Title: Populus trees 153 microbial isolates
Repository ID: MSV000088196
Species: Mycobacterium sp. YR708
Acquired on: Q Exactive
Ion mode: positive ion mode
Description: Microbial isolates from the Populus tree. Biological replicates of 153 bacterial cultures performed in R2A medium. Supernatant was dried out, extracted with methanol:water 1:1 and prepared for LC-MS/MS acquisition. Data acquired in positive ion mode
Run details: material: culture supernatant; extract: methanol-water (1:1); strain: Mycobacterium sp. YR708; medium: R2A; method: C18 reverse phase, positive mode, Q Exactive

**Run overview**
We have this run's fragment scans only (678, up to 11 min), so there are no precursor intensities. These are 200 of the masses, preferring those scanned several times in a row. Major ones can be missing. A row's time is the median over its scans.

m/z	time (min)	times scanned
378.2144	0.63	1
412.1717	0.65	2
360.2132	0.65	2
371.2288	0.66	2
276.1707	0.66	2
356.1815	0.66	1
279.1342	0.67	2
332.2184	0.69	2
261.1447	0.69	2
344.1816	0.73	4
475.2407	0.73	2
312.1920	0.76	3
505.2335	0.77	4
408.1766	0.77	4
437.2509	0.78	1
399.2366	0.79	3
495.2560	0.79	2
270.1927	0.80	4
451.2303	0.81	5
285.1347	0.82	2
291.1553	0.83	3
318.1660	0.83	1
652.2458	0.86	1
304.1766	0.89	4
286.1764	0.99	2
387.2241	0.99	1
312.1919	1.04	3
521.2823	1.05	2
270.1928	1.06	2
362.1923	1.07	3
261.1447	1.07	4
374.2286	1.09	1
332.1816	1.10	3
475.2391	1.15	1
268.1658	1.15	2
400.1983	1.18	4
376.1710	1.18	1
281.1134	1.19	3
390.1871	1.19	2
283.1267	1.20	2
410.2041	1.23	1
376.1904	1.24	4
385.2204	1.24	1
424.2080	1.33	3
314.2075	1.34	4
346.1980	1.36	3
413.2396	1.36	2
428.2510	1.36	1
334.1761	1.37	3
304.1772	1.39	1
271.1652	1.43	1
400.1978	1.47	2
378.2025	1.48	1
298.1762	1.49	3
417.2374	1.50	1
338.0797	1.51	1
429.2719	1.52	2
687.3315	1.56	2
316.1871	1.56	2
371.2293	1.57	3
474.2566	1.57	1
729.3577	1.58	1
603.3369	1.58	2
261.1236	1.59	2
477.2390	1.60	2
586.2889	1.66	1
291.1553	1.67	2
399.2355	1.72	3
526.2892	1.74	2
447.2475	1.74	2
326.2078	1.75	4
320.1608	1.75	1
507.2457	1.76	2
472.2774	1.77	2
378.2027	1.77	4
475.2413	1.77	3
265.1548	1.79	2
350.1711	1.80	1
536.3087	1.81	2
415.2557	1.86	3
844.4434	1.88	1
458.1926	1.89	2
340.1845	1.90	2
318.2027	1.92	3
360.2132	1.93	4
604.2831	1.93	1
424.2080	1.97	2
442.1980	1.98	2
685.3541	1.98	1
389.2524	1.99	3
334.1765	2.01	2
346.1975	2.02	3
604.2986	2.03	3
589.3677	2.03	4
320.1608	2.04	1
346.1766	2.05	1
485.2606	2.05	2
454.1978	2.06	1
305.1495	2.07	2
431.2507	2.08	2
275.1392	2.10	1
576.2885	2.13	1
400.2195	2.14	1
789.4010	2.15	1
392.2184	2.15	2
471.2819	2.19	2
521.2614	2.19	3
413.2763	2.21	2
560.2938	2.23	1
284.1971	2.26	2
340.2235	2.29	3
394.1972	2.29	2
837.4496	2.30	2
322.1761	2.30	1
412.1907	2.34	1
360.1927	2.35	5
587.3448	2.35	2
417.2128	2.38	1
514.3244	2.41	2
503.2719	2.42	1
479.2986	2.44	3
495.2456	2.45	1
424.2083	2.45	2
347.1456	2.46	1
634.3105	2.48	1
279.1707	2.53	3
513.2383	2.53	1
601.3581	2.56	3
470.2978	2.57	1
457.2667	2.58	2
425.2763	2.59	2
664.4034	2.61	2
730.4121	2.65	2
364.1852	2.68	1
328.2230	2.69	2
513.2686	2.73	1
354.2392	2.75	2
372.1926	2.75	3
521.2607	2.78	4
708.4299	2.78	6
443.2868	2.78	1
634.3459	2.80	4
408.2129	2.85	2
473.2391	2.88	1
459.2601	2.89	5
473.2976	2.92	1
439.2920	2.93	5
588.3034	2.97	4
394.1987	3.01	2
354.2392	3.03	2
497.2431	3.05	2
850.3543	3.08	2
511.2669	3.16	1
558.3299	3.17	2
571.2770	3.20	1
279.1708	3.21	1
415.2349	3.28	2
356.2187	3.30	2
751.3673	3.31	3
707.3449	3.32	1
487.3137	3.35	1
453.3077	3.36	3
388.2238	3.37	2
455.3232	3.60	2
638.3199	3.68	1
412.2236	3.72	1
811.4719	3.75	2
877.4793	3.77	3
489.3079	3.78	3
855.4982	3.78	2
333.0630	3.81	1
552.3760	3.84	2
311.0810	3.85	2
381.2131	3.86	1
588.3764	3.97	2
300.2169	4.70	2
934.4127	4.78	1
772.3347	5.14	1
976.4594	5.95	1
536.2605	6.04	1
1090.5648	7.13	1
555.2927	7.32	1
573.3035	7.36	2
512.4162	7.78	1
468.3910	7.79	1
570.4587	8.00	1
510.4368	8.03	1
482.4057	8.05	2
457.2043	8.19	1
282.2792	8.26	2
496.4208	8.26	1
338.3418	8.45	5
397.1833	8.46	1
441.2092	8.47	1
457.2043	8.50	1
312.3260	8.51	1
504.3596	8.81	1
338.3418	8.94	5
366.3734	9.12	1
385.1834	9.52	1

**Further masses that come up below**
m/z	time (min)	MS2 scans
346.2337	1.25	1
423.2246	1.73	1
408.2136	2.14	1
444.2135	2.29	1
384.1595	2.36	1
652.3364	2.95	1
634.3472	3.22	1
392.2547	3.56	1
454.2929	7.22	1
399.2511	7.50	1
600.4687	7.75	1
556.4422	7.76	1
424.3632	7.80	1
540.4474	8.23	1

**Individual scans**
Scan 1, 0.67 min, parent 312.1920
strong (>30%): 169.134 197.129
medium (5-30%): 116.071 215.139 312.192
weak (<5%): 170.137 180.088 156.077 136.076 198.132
[M+H]+ of C15H25N3O4; a weak lead is Pro-Val-Pro, CC(C)C(NC(=O)C1CCCN1)C(=O)N1CCCC1C(=O)O or something close to it. Likely class: Carboxylic acids and derivatives.
Candidates for C15H25N3O4 [M+H]+, with the chance of each:
  Pro-Val-Pro, CC(C)C(NC(=O)C1CCCN1)C(=O)N1CCCC1C(=O)O, p=0.42
  Val-pro-pro, CC(C)C(N)C(=O)N1CCCC1C(=O)N1CCCC1C(=O)O, p=0.11
  not listed, p=0.47
Annotated peaks:
  116.071 C5H10NO2+
  156.077 C6H10N3O2+
  169.134 C9H17N2O+
  197.129 C10H17N2O2+
  215.139 C10H19N2O3+ loss of C5H7NO
  312.192 precursor

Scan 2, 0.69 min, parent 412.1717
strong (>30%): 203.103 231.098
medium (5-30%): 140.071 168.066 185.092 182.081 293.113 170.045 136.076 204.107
[M+H]+ of C18H25N3O8; a weak lead is Thr-Glu-Tyr, CC(O)C(N)C(=O)NC(CCC(=O)O)C(=O)NC(Cc1ccc(O)cc1)C(=O)O or something close to it.
Candidates for C18H25N3O8 [M+H]+, with the chance of each:
  Thr-Glu-Tyr, CC(O)C(N)C(=O)NC(CCC(=O)O)C(=O)NC(Cc1ccc(O)cc1)C(=O)O, p=0.25
  not listed, p=0.75
Annotated peaks:
  136.076 C8H10NO+
  140.071 C7H10NO2+
  168.066 C8H10NO3+
  170.045 C7H8NO4+
  182.081 C9H12NO3+
  185.092 C8H13N2O3+
  203.103 C8H15N2O4+
  231.098 C9H15N2O5+
  293.113 C14H17N2O5+

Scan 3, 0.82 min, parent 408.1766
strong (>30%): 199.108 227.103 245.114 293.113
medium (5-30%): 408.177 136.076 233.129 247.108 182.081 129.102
[M+H]+ of C19H25N3O7; a weak lead is Pro-Glu-Tyr, O=C(O)CCC(NC(=O)C1CCCN1)C(=O)NC(Cc1ccc(O)cc1)C(=O)O or something close to it.
Candidates for C19H25N3O7 [M+H]+, with the chance of each:
  Pro-Glu-Tyr, O=C(O)CCC(NC(=O)C1CCCN1)C(=O)NC(Cc1ccc(O)cc1)C(=O)O, p=0.30
  not listed, p=0.70
Annotated peaks:
  136.076 C8H10NO+
  182.081 C9H12NO3+
  199.108 C9H15N2O3+
  227.103 C10H15N2O4+
  233.129 C13H17N2O2+
  245.114 C10H17N2O5+
  247.108 C13H15N2O3+
  293.113 C14H17N2O5+
  408.177 precursor

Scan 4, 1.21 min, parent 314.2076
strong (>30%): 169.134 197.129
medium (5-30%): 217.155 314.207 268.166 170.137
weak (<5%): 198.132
Likely Pro-Val-Val, CC(C)C(NC(=O)C(NC(=O)C1CCCN1)C(C)C)C(=O)O or a close isomer (C15H27N3O4, [M+H]+).
Annotated peaks:
  169.134 C9H17N2O+
  197.129 C10H17N2O2+
  217.155 C10H21N2O3+ loss of C5H7NO
  268.166 C13H22N3O3+ loss of C2H6O
  314.207 precursor

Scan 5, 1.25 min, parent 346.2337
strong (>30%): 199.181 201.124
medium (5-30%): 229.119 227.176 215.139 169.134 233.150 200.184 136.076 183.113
[M+H]+ of C16H31N3O5; a weak lead is Leu-Thr-Ile, CCC(C)C(NC(=O)C(NC(=O)C(N)CC(C)C)C(C)O)C(=O)O or something close to it. Likely class: Polypeptides.
Annotated peaks:
  136.076 C8H10NO+
  169.134 C9H17N2O+
  183.113 C9H15N2O2+
  199.181 C11H23N2O+
  201.124 C9H17N2O3+
  215.139 C10H19N2O3+
  227.176 C12H23N2O2+
  229.119 C10H17N2O4+
  233.150 C10H21N2O4+

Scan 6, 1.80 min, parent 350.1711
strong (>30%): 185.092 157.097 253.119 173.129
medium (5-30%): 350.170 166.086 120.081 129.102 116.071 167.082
[M+H]+ of C17H23N3O5; a weak lead is Pro-Ser-Phe, O=C(O)C(Cc1ccccc1)NC(=O)C(CO)NC(=O)C1CCCN1 or something close to it.
Candidates for C17H23N3O5 [M+H]+, with the chance of each:
  Pro-Ser-Phe, O=C(O)C(Cc1ccccc1)NC(=O)C(CO)NC(=O)C1CCCN1, p=0.35
  not listed, p=0.65
Annotated peaks:
  116.071 C5H10NO2+
  157.097 C7H13N2O2+
  166.086 C9H12NO2+
  167.082 C8H11N2O2+
  173.129 C8H17N2O2+
  185.092 C8H13N2O3+
  253.119 C12H17N2O4+ loss of C5H7NO
  350.170 precursor

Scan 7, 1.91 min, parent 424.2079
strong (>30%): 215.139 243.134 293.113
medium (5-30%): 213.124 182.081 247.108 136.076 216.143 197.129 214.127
[M+H]+ of C20H29N3O7; a weak lead is Ile-Tyr-Glu, CCC(C)C(N)C(=O)NC(Cc1ccc(O)cc1)C(=O)NC(CCC(=O)O)C(=O)O or something close to it.
Annotated peaks:
  136.076 C8H10NO+
  182.081 C9H12NO3+
  197.129 C10H17N2O2+
  213.124 C10H17N2O3+
  215.139 C10H19N2O3+
  243.134 C11H19N2O4+
  247.108 C13H15N2O3+
  293.113 C14H17N2O5+

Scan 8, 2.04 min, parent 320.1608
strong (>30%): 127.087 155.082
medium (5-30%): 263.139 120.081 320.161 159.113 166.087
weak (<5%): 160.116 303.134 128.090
Likely Gly-Pro-Phe, NCC(=O)N1CCCC1C(=O)NC(Cc1ccccc1)C(=O)O or a close isomer (C16H21N3O4, [M+H]+). Likely class: Polypeptides.
Annotated peaks:
  127.087 C6H11N2O+
  155.082 C7H11N2O2+
  159.113 C7H15N2O2+
  166.087 C9H12NO2+
  263.139 C14H19N2O3+ loss of C2H3NO
  303.134 C16H19N2O4+ loss of NH3
  320.161 precursor

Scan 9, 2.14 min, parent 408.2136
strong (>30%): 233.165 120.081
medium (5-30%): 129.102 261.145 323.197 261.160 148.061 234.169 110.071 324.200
[M+H]+ of C20H29N3O6; a weak lead is Phe-Leu-Glu, CC(C)CC(NC(=O)C(N)Cc1ccccc1)C(=O)NC(CCC(=O)O)C(=O)O or something close to it. Likely class: Polypeptides.
Candidates for C20H29N3O6 [M+H]+, with the chance of each:
  Phe-Leu-Glu, CC(C)CC(NC(=O)C(N)Cc1ccccc1)C(=O)NC(CCC(=O)O)C(=O)O, p=0.15
  Phe-Ile-Glu, CCC(C)C(NC(=O)C(N)Cc1ccccc1)C(=O)NC(CCC(=O)O)C(=O)O, p=0.11
  Ile-Phe-Glu, CCC(C)C(N)C(=O)NC(Cc1ccccc1)C(=O)NC(CCC(=O)O)C(=O)O, p=0.03
  not listed, p=0.71
Annotated peaks:
  110.071 C5H8N3+
  148.061 C5H10NO4+
  233.165 C14H21N2O+
  261.145 C11H21N2O5+
  261.160 C15H21N2O2+
  323.197 C17H27N2O4+ loss of C3H3NO2

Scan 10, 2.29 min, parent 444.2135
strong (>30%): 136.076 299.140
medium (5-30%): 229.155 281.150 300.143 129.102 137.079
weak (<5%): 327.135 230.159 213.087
[M+H]+ of C23H29N3O6; a weak lead is Tyr-Tyr-Val, CC(C)C(NC(=O)C(Cc1ccc(O)cc1)NC(=O)C(N)Cc1ccc(O)cc1)C(=O)O or something close to it.
Annotated peaks:
  136.076 C8H10NO+
  229.155 C11H21N2O3+
  281.150 C14H21N2O4+
  299.140 C17H19N2O3+
  327.135 C18H19N2O4+

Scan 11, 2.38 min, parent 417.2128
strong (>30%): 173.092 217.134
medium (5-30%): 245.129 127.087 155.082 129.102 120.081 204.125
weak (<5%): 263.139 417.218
[M+H]+ of C21H28N4O5; a weak lead is O=C(O)CNC(=O)C1CCCN1C(=O)C(Cc1ccccc1)NC(=O)C1CCCN1 or something close to it.
Annotated peaks:
  127.087 C6H11N2O+
  155.082 C7H11N2O2+
  173.092 C7H13N2O3+
  217.134 C13H17N2O+
  245.129 C14H17N2O2+
  263.139 C14H19N2O3+
  417.218 precursor

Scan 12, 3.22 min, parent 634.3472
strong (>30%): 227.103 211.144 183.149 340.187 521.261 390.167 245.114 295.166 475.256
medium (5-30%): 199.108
[M+H]+ of C31H47N5O9; a weak lead is CCC(C)C(NC(=O)C(Cc1ccc(O)cc1)NC(=O)C(CC(C)C)NC(=O)C1CCCN1C(=O)C(N)CCC(=O)O)C(=O)O or something close to it. Likely class: Polypeptides.
Annotated peaks:
  183.149 C10H19N2O+
  199.108 C9H15N2O3+
  211.144 C11H19N2O2+
  227.103 C10H15N2O4+
  245.114 C10H17N2O5+
  295.166 C15H23N2O4+
  340.187 C16H26N3O5+
  390.167 C19H24N3O6+
  475.256 C24H35N4O6+
  521.261 C25H37N4O8+

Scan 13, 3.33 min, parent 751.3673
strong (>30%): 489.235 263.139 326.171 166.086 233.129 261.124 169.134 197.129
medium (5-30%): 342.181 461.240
Likely CC(C)C(NC(=O)C1CCCN1C(=O)C(N)Cc1ccc(O)cc1)C(=O)NC(CCC(=O)O)C(=O)N1CCCC1C(=O)NC(Cc1ccccc1)C(=O)O or a close isomer (C38H50N6O10, [M+H]+).
Annotated peaks:
  166.086 C9H12NO2+
  169.134 C9H17N2O+
  197.129 C10H17N2O2+
  233.129 C13H17N2O2+
  261.124 C14H17N2O3+
  263.139 C14H19N2O3+
  326.171 C15H24N3O5+
  342.181 C19H24N3O3+
  489.235 C24H33N4O7+

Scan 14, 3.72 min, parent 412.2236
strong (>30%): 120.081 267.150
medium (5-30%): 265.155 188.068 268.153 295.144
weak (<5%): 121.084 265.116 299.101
Likely Phe-Phe-Val, CC(C)C(NC(=O)C(Cc1ccccc1)NC(=O)C(N)Cc1ccccc1)C(=O)O or a close isomer (C23H29N3O4, [M+H]+). Likely class: Carboxylic acids and derivatives.
Annotated peaks:
  265.155 C14H21N2O3+
  267.150 C17H19N2O+
  295.144 C18H19N2O2+

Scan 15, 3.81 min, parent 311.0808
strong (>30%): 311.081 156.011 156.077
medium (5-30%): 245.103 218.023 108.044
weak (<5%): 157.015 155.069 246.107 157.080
C12H14N4O4S, seen as [M+H]+. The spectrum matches Sulfadimethoxine, COc1cc(NS(=O)(=O)c2ccc(N)cc2)nc(OC)n1 (MSI level 2). Class: Benzene and substituted derivatives.
Annotated peaks:
  108.044 C6H6NO+
  156.011 C6H6NO2S+ from *S(=O)(=O)c1ccc(N)cc1
  156.077 C6H10N3O2+ from *Nc1cc(OC)nc(OC)n1
  218.023 C6H8N3O4S+ from *S(=O)(=O)Nc1cc(OC)nc(OC)n1
  245.103 C12H13N4O2+ loss of H2O2S
  311.081 precursor

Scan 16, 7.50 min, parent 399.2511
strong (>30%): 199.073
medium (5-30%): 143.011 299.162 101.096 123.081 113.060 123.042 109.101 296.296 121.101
[M+H]+ of C18H39O7P: Tri(butoxyethyl)phosphate, CCCCOCCOP(=O)(OCCOCCCC)OCCOCCCC. Likely class: Organic phosphoric acids and derivatives.
Candidates for C18H39O7P [M+H]+, with the chance of each:
  Tri(butoxyethyl)phosphate, CCCCOCCOP(=O)(OCCOCCCC)OCCOCCCC, p=0.91
  not listed, p=0.09
Annotated peaks:
  101.096 C6H13O+ from *CCOCCCC
  109.101 C8H13+
  113.060 C6H9O2+
  121.101 C9H13+
  123.081 C8H11O+
  143.011 C2H8O5P+
  199.073 C6H16O5P+
  299.162 C12H28O6P+ from *OP(=O)(OCCOCCCC)OCCOCCCC

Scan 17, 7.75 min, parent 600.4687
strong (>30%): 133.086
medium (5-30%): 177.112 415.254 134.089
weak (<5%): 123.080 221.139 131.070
Likely Polidocanol, CCCCCCCCCCCCOCCOCCOCCOCCOCCOCCOCCOCCOCCO or a close isomer (C30H62O10, [M+NH4]+). Likely class: Organooxygen compounds.
Annotated peaks:
  123.080 C8H11O+
  133.086 C6H13O3+
  177.112 C8H17O4+
  221.139 C10H21O5+
  415.254 C18H39O10+

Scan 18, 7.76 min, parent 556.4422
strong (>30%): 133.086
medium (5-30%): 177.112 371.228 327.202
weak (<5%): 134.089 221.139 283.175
[M+NH4]+ of C28H58O9; a weak lead is Octaethylene glycol monododecyl ether, CCCCCCCCCCCCOCCOCCOCCOCCOCCOCCOCCOCCO or something close to it. Likely class: Organooxygen compounds.
Annotated peaks:
  133.086 C6H13O3+
  177.112 C8H17O4+
  327.202 C14H31O8+
  371.228 C16H35O9+

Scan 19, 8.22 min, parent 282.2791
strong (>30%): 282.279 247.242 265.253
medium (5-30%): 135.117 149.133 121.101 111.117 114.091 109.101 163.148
A weak lead: FA 18:1 amide, C18H35NO, [M+H]+.
Annotated peaks:
  109.101 C8H13+
  111.117 C8H15+
  114.091 C6H12NO+
  121.101 C9H13+
  135.117 C10H15+
  149.133 C11H17+
  247.242 C18H31+ loss of H2O + NH3
  265.253 C18H33O+ loss of NH3
  282.279 precursor

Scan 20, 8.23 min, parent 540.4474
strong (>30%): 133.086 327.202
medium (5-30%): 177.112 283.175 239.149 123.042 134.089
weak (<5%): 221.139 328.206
[M+NH4]+ of C28H58O8; a weak lead is CCCCCCCCCCCCCCOCCOCCOCCOCCOCCOCCOCCO or something close to it. Likely class: Organooxygen compounds.
Annotated peaks:
  239.149 C10H23O6+
  283.175 C12H27O7+
  327.202 C14H31O8+

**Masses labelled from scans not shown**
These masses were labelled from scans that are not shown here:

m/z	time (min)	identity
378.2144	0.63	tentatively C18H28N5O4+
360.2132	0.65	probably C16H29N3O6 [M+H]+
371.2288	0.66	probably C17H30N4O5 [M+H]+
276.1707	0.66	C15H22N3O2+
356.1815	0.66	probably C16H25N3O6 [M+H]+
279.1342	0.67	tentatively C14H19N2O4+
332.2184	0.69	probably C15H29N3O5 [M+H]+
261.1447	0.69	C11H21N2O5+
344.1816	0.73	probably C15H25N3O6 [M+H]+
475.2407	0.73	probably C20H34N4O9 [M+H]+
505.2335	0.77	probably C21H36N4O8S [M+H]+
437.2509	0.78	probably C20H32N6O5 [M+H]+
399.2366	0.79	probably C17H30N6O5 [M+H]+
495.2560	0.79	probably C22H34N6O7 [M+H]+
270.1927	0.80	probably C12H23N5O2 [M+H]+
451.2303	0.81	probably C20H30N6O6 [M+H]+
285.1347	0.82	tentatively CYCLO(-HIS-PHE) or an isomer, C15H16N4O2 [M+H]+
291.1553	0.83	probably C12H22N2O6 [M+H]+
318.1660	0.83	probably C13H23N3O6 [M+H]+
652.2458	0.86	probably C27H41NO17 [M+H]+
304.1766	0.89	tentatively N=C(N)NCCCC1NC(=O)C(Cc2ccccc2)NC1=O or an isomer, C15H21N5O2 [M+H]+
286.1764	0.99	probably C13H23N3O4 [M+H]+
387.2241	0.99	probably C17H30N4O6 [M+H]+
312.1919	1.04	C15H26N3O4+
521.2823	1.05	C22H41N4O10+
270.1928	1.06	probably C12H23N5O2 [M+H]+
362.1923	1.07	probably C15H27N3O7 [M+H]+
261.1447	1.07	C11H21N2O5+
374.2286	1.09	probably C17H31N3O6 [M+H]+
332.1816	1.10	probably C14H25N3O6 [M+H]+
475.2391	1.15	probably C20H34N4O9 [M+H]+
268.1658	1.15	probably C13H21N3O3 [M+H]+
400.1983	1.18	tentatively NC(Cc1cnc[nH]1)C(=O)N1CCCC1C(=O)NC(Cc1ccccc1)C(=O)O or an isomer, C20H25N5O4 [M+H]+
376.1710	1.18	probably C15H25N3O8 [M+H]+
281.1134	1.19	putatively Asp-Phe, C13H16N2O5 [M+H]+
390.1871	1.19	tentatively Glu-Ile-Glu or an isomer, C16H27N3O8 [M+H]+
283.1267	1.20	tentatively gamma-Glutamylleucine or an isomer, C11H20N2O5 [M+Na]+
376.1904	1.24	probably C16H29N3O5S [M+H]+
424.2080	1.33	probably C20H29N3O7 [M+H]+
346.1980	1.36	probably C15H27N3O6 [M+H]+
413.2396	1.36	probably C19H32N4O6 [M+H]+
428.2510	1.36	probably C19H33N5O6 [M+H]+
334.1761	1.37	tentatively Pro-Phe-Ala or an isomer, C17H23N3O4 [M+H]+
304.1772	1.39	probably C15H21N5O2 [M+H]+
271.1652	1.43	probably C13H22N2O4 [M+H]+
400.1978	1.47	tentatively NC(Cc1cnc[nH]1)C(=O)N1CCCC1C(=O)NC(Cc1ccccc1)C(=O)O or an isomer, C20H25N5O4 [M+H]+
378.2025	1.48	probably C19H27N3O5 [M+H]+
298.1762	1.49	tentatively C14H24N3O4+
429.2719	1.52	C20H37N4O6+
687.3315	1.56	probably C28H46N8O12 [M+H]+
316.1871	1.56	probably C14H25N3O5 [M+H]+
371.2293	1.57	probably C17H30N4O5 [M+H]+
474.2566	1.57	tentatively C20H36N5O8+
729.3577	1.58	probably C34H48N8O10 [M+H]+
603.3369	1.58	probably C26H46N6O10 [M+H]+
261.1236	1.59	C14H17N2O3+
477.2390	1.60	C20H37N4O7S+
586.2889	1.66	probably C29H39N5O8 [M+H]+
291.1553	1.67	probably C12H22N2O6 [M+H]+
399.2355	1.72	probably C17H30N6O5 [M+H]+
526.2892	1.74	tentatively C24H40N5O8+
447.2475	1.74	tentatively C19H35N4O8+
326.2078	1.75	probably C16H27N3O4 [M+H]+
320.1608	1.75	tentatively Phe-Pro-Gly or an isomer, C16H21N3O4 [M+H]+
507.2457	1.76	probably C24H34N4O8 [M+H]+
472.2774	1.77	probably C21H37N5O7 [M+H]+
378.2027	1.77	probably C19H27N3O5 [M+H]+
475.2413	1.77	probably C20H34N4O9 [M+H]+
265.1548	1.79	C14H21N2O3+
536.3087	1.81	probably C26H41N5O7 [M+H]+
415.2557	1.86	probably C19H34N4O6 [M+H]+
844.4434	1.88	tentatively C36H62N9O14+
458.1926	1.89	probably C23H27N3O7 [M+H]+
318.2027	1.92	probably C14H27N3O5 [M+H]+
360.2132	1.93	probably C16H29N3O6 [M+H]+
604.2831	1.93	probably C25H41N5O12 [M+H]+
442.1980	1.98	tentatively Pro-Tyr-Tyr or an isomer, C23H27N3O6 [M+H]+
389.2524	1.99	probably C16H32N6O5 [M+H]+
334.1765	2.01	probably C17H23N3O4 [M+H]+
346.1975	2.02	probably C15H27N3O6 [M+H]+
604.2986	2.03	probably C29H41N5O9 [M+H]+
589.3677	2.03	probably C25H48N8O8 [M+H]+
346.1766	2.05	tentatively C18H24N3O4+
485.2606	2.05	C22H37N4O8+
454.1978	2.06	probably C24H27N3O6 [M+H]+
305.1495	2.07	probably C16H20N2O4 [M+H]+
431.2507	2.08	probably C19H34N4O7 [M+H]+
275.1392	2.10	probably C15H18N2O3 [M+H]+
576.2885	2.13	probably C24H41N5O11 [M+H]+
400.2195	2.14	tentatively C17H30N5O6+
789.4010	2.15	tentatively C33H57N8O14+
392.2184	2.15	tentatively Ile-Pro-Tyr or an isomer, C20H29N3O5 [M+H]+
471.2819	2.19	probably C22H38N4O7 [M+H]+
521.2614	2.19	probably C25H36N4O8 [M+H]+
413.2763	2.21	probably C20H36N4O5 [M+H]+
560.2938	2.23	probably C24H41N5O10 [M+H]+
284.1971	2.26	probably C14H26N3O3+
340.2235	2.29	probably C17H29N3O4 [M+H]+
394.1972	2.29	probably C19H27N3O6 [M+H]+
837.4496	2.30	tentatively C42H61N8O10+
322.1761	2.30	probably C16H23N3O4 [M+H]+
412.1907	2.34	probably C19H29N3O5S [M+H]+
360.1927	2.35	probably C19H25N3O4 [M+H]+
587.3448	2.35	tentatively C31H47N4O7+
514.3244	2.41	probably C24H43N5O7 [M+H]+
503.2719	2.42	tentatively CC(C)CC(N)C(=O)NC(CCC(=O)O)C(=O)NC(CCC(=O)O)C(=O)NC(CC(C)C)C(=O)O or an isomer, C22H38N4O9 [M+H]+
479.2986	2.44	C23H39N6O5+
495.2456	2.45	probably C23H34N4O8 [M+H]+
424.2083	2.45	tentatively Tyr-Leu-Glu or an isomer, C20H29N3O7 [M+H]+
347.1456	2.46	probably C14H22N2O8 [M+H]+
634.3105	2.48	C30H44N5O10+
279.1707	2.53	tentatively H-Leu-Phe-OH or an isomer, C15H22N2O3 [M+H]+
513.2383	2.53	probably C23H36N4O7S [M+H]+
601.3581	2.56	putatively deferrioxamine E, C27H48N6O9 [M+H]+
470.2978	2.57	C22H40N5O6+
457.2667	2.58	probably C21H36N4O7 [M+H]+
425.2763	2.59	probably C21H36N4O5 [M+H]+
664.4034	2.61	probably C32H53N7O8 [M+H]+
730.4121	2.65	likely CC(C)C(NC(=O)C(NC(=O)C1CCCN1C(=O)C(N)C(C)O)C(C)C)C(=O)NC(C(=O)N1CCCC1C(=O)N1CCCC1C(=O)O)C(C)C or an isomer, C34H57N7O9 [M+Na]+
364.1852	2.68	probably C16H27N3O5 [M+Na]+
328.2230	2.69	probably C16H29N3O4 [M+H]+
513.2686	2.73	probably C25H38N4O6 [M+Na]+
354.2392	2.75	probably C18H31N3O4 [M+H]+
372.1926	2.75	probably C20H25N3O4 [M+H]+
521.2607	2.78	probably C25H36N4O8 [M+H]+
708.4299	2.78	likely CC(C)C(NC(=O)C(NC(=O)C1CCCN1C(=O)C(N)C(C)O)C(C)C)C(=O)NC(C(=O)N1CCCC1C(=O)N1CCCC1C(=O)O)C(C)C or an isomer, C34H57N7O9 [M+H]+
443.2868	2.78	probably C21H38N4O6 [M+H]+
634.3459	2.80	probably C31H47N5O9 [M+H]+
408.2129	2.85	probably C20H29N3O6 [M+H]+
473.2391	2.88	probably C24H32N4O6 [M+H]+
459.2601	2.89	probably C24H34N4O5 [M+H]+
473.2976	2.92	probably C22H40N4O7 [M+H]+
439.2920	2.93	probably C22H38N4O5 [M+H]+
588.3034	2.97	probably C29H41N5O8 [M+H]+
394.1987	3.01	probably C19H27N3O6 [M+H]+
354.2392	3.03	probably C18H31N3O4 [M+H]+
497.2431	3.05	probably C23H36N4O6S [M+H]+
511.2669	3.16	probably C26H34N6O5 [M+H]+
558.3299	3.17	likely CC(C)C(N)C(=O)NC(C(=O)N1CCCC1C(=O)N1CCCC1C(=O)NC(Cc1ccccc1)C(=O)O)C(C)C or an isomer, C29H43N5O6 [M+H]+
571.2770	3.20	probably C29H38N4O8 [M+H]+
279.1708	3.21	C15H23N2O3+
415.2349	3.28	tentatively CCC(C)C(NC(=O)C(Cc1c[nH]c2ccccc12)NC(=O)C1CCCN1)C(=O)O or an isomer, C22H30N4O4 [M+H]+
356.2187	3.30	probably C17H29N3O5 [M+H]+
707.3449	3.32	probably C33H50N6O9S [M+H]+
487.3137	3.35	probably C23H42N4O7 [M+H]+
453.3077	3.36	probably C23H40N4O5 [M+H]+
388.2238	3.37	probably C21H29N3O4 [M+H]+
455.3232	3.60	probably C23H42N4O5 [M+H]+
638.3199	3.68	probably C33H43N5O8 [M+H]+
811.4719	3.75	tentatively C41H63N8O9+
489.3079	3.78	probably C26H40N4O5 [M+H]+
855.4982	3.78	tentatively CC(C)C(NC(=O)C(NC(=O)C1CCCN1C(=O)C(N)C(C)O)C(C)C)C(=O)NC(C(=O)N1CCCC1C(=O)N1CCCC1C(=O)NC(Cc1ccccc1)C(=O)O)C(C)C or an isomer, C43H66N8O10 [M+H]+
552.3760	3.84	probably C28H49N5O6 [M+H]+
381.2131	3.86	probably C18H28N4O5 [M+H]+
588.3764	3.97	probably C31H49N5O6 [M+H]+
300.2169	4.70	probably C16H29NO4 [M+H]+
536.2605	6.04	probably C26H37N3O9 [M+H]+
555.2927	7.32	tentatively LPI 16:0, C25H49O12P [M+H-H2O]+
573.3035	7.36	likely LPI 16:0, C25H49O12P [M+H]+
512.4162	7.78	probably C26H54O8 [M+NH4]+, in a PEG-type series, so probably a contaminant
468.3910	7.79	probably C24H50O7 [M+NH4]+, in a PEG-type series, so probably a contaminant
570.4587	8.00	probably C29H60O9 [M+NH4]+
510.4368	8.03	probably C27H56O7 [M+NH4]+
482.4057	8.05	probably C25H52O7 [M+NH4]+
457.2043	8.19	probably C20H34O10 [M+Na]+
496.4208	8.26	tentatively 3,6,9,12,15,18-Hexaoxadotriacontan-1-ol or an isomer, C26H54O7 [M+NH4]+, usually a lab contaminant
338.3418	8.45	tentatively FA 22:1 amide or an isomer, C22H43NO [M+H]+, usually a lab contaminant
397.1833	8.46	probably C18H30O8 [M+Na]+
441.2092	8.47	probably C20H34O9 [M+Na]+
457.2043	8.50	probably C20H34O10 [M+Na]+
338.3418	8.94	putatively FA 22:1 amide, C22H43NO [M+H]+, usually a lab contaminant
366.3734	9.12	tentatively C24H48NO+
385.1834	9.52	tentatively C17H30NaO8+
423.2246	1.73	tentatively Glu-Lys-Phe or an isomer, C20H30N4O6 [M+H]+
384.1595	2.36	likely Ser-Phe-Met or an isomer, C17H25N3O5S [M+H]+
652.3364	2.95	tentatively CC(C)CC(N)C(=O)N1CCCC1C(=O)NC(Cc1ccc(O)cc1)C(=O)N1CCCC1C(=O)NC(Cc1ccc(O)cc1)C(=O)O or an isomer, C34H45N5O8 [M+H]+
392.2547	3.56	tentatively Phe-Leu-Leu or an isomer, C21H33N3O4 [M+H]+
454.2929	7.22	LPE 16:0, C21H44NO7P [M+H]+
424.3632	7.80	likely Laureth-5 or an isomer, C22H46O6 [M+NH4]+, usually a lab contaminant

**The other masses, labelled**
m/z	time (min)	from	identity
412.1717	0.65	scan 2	tentatively Thr-Glu-Tyr or an isomer, C18H25N3O8 [M+H]+
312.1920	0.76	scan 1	tentatively Pro-Val-Pro or an isomer, C15H25N3O4 [M+H]+
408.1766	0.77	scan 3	tentatively Pro-Glu-Tyr or an isomer, C19H25N3O7 [M+H]+
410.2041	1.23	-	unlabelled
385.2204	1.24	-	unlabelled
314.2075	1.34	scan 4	likely Pro-Val-Val or an isomer, C15H27N3O4 [M+H]+
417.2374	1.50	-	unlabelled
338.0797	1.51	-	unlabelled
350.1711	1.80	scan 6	tentatively Pro-Ser-Phe or an isomer, C17H23N3O5 [M+H]+
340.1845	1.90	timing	probably [M+Na]+ of the molecule that gives 318.2027 (C14H27N3O5)
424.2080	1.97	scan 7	tentatively Ile-Tyr-Glu or an isomer, C20H29N3O7 [M+H]+
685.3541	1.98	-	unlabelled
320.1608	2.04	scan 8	likely Gly-Pro-Phe or an isomer, C16H21N3O4 [M+H]+
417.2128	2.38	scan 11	tentatively O=C(O)CNC(=O)C1CCCN1C(=O)C(Cc1ccccc1)NC(=O)C1CCCN1 or an isomer, C21H28N4O5 [M+H]+
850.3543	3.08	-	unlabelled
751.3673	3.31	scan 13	likely CC(C)C(NC(=O)C1CCCN1C(=O)C(N)Cc1ccc(O)cc1)C(=O)NC(CCC(=O)O)C(=O)N1CCCC1C(=O)NC(Cc1ccccc1)C(=O)O or an isomer, C38H50N6O10 [M+H]+
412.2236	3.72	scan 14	likely Phe-Phe-Val or an isomer, C23H29N3O4 [M+H]+
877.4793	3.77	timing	probably [M+Na]+ of the molecule that gives 855.4982 (C43H66N8O10)
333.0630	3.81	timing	probably [M+Na]+ of the molecule that gives 311.0810 (putatively Sulfadimethoxine), often an added standard
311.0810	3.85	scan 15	putatively Sulfadimethoxine, C12H14N4O4S [M+H]+, often an added standard
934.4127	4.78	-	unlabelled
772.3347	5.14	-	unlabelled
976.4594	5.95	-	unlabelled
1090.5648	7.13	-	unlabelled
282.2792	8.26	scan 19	tentatively FA 18:1 amide, C18H35NO [M+H]+, usually a lab contaminant
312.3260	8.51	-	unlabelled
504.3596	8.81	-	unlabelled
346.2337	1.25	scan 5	tentatively Leu-Thr-Ile or an isomer, C16H31N3O5 [M+H]+
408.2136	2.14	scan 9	tentatively Phe-Leu-Glu or an isomer, C20H29N3O6 [M+H]+
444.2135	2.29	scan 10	tentatively Tyr-Tyr-Val or an isomer, C23H29N3O6 [M+H]+
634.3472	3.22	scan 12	tentatively CCC(C)C(NC(=O)C(Cc1ccc(O)cc1)NC(=O)C(CC(C)C)NC(=O)C1CCCN1C(=O)C(N)CCC(=O)O)C(=O)O or an isomer, C31H47N5O9 [M+H]+
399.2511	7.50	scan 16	Tri(butoxyethyl)phosphate, C18H39O7P [M+H]+, usually a lab contaminant
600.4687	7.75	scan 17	likely Polidocanol or an isomer, C30H62O10 [M+NH4]+, usually a lab contaminant
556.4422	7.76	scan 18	tentatively Octaethylene glycol monododecyl ether or an isomer, C28H58O9 [M+NH4]+, usually a lab contaminant
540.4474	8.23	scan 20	tentatively CCCCCCCCCCCCCCOCCOCCOCCOCCOCCOCCOCCO or an isomer, C28H58O8 [M+NH4]+, usually a lab contaminant

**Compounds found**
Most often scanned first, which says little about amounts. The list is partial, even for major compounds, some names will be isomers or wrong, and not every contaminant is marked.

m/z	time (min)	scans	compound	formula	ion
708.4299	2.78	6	likely CC(C)C(NC(=O)C(NC(=O)C1CCCN1C(=O)C(N)C(C)O)C(C)C)C(=O)NC(C(=O)N1CCCC1C(=O)N1CCCC1C(=O)O)C(C)C or an isomer	C34H57N7O9	[M+H]+
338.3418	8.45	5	tentatively FA 22:1 amide or an isomer, usually a lab contaminant	C22H43NO	[M+H]+
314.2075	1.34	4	likely Pro-Val-Val or an isomer	C15H27N3O4	[M+H]+
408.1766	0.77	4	tentatively Pro-Glu-Tyr or an isomer	C19H25N3O7	[M+H]+
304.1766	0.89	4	tentatively N=C(N)NCCCC1NC(=O)C(Cc2ccccc2)NC1=O or an isomer	C15H21N5O2	[M+H]+
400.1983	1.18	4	tentatively NC(Cc1cnc[nH]1)C(=O)N1CCCC1C(=O)NC(Cc1ccccc1)C(=O)O or an isomer	C20H25N5O4	[M+H]+
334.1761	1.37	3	tentatively Pro-Phe-Ala or an isomer	C17H23N3O4	[M+H]+
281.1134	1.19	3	putatively Asp-Phe	C13H16N2O5	[M+H]+
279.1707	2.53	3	tentatively H-Leu-Phe-OH or an isomer	C15H22N2O3	[M+H]+
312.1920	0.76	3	tentatively Pro-Val-Pro or an isomer	C15H25N3O4	[M+H]+
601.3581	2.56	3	putatively deferrioxamine E	C27H48N6O9	[M+H]+
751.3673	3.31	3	likely CC(C)C(NC(=O)C1CCCN1C(=O)C(N)Cc1ccc(O)cc1)C(=O)NC(CCC(=O)O)C(=O)N1CCCC1C(=O)NC(Cc1ccccc1)C(=O)O or an isomer	C38H50N6O10	[M+H]+
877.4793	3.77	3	tentatively CC(C)C(NC(=O)C(NC(=O)C1CCCN1C(=O)C(N)C(C)O)C(C)C)C(=O)NC(C(=O)N1CCCC1C(=O)N1CCCC1C(=O)NC(Cc1ccccc1)C(=O)O)C(C)C or an isomer	C43H66N8O10	probably [M+Na]+
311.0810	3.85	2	putatively Sulfadimethoxine, often an added standard	C12H14N4O4S	[M+H]+
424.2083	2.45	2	tentatively Tyr-Leu-Glu or an isomer	C20H29N3O7	[M+H]+
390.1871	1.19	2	tentatively Glu-Ile-Glu or an isomer	C16H27N3O8	[M+H]+
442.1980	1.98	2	tentatively Pro-Tyr-Tyr or an isomer	C23H27N3O6	[M+H]+
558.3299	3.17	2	likely CC(C)C(N)C(=O)NC(C(=O)N1CCCC1C(=O)N1CCCC1C(=O)NC(Cc1ccccc1)C(=O)O)C(C)C or an isomer	C29H43N5O6	[M+H]+
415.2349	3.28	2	tentatively CCC(C)C(NC(=O)C(Cc1c[nH]c2ccccc12)NC(=O)C1CCCN1)C(=O)O or an isomer	C22H30N4O4	[M+H]+
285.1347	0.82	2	tentatively CYCLO(-HIS-PHE) or an isomer	C15H16N4O2	[M+H]+
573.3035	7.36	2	likely LPI 16:0	C25H49O12P	[M+H]+
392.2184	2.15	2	tentatively Ile-Pro-Tyr or an isomer	C20H29N3O5	[M+H]+
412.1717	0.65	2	tentatively Thr-Glu-Tyr or an isomer	C18H25N3O8	[M+H]+
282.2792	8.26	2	tentatively FA 18:1 amide, usually a lab contaminant	C18H35NO	[M+H]+
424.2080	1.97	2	tentatively Ile-Tyr-Glu or an isomer	C20H29N3O7	[M+H]+
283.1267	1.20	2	tentatively gamma-Glutamylleucine or an isomer	C11H20N2O5	[M+Na]+
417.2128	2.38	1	tentatively O=C(O)CNC(=O)C1CCCN1C(=O)C(Cc1ccccc1)NC(=O)C1CCCN1 or an isomer	C21H28N4O5	[M+H]+
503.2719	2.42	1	tentatively CC(C)CC(N)C(=O)NC(CCC(=O)O)C(=O)NC(CCC(=O)O)C(=O)NC(CC(C)C)C(=O)O or an isomer	C22H38N4O9	[M+H]+
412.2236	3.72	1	likely Phe-Phe-Val or an isomer	C23H29N3O4	[M+H]+
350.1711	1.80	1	tentatively Pro-Ser-Phe or an isomer	C17H23N3O5	[M+H]+
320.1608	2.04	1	likely Gly-Pro-Phe or an isomer	C16H21N3O4	[M+H]+
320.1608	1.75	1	tentatively Phe-Pro-Gly or an isomer	C16H21N3O4	[M+H]+
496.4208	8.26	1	tentatively 3,6,9,12,15,18-Hexaoxadotriacontan-1-ol or an isomer, usually a lab contaminant	C26H54O7	[M+NH4]+
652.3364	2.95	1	tentatively CC(C)CC(N)C(=O)N1CCCC1C(=O)NC(Cc1ccc(O)cc1)C(=O)N1CCCC1C(=O)NC(Cc1ccc(O)cc1)C(=O)O or an isomer	C34H45N5O8	[M+H]+
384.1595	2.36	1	likely Ser-Phe-Met or an isomer	C17H25N3O5S	[M+H]+
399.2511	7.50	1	Tri(butoxyethyl)phosphate, usually a lab contaminant	C18H39O7P	[M+H]+
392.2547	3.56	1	tentatively Phe-Leu-Leu or an isomer	C21H33N3O4	[M+H]+
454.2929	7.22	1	LPE 16:0	C21H44NO7P	[M+H]+
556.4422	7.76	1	tentatively Octaethylene glycol monododecyl ether or an isomer, usually a lab contaminant	C28H58O9	[M+NH4]+
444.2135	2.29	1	tentatively Tyr-Tyr-Val or an isomer	C23H29N3O6	[M+H]+
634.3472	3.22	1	tentatively CCC(C)C(NC(=O)C(Cc1ccc(O)cc1)NC(=O)C(CC(C)C)NC(=O)C1CCCN1C(=O)C(N)CCC(=O)O)C(=O)O or an isomer	C31H47N5O9	[M+H]+
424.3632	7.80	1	likely Laureth-5 or an isomer, usually a lab contaminant	C22H46O6	[M+NH4]+
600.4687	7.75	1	likely Polidocanol or an isomer, usually a lab contaminant	C30H62O10	[M+NH4]+
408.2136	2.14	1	tentatively Phe-Leu-Glu or an isomer	C20H29N3O6	[M+H]+
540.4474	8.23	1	tentatively CCCCCCCCCCCCCCOCCOCCOCCOCCOCCOCCOCCO or an isomer, usually a lab contaminant	C28H58O8	[M+NH4]+
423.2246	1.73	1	tentatively Glu-Lys-Phe or an isomer	C20H30N4O6	[M+H]+
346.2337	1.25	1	tentatively Leu-Thr-Ile or an isomer	C16H31N3O5	[M+H]+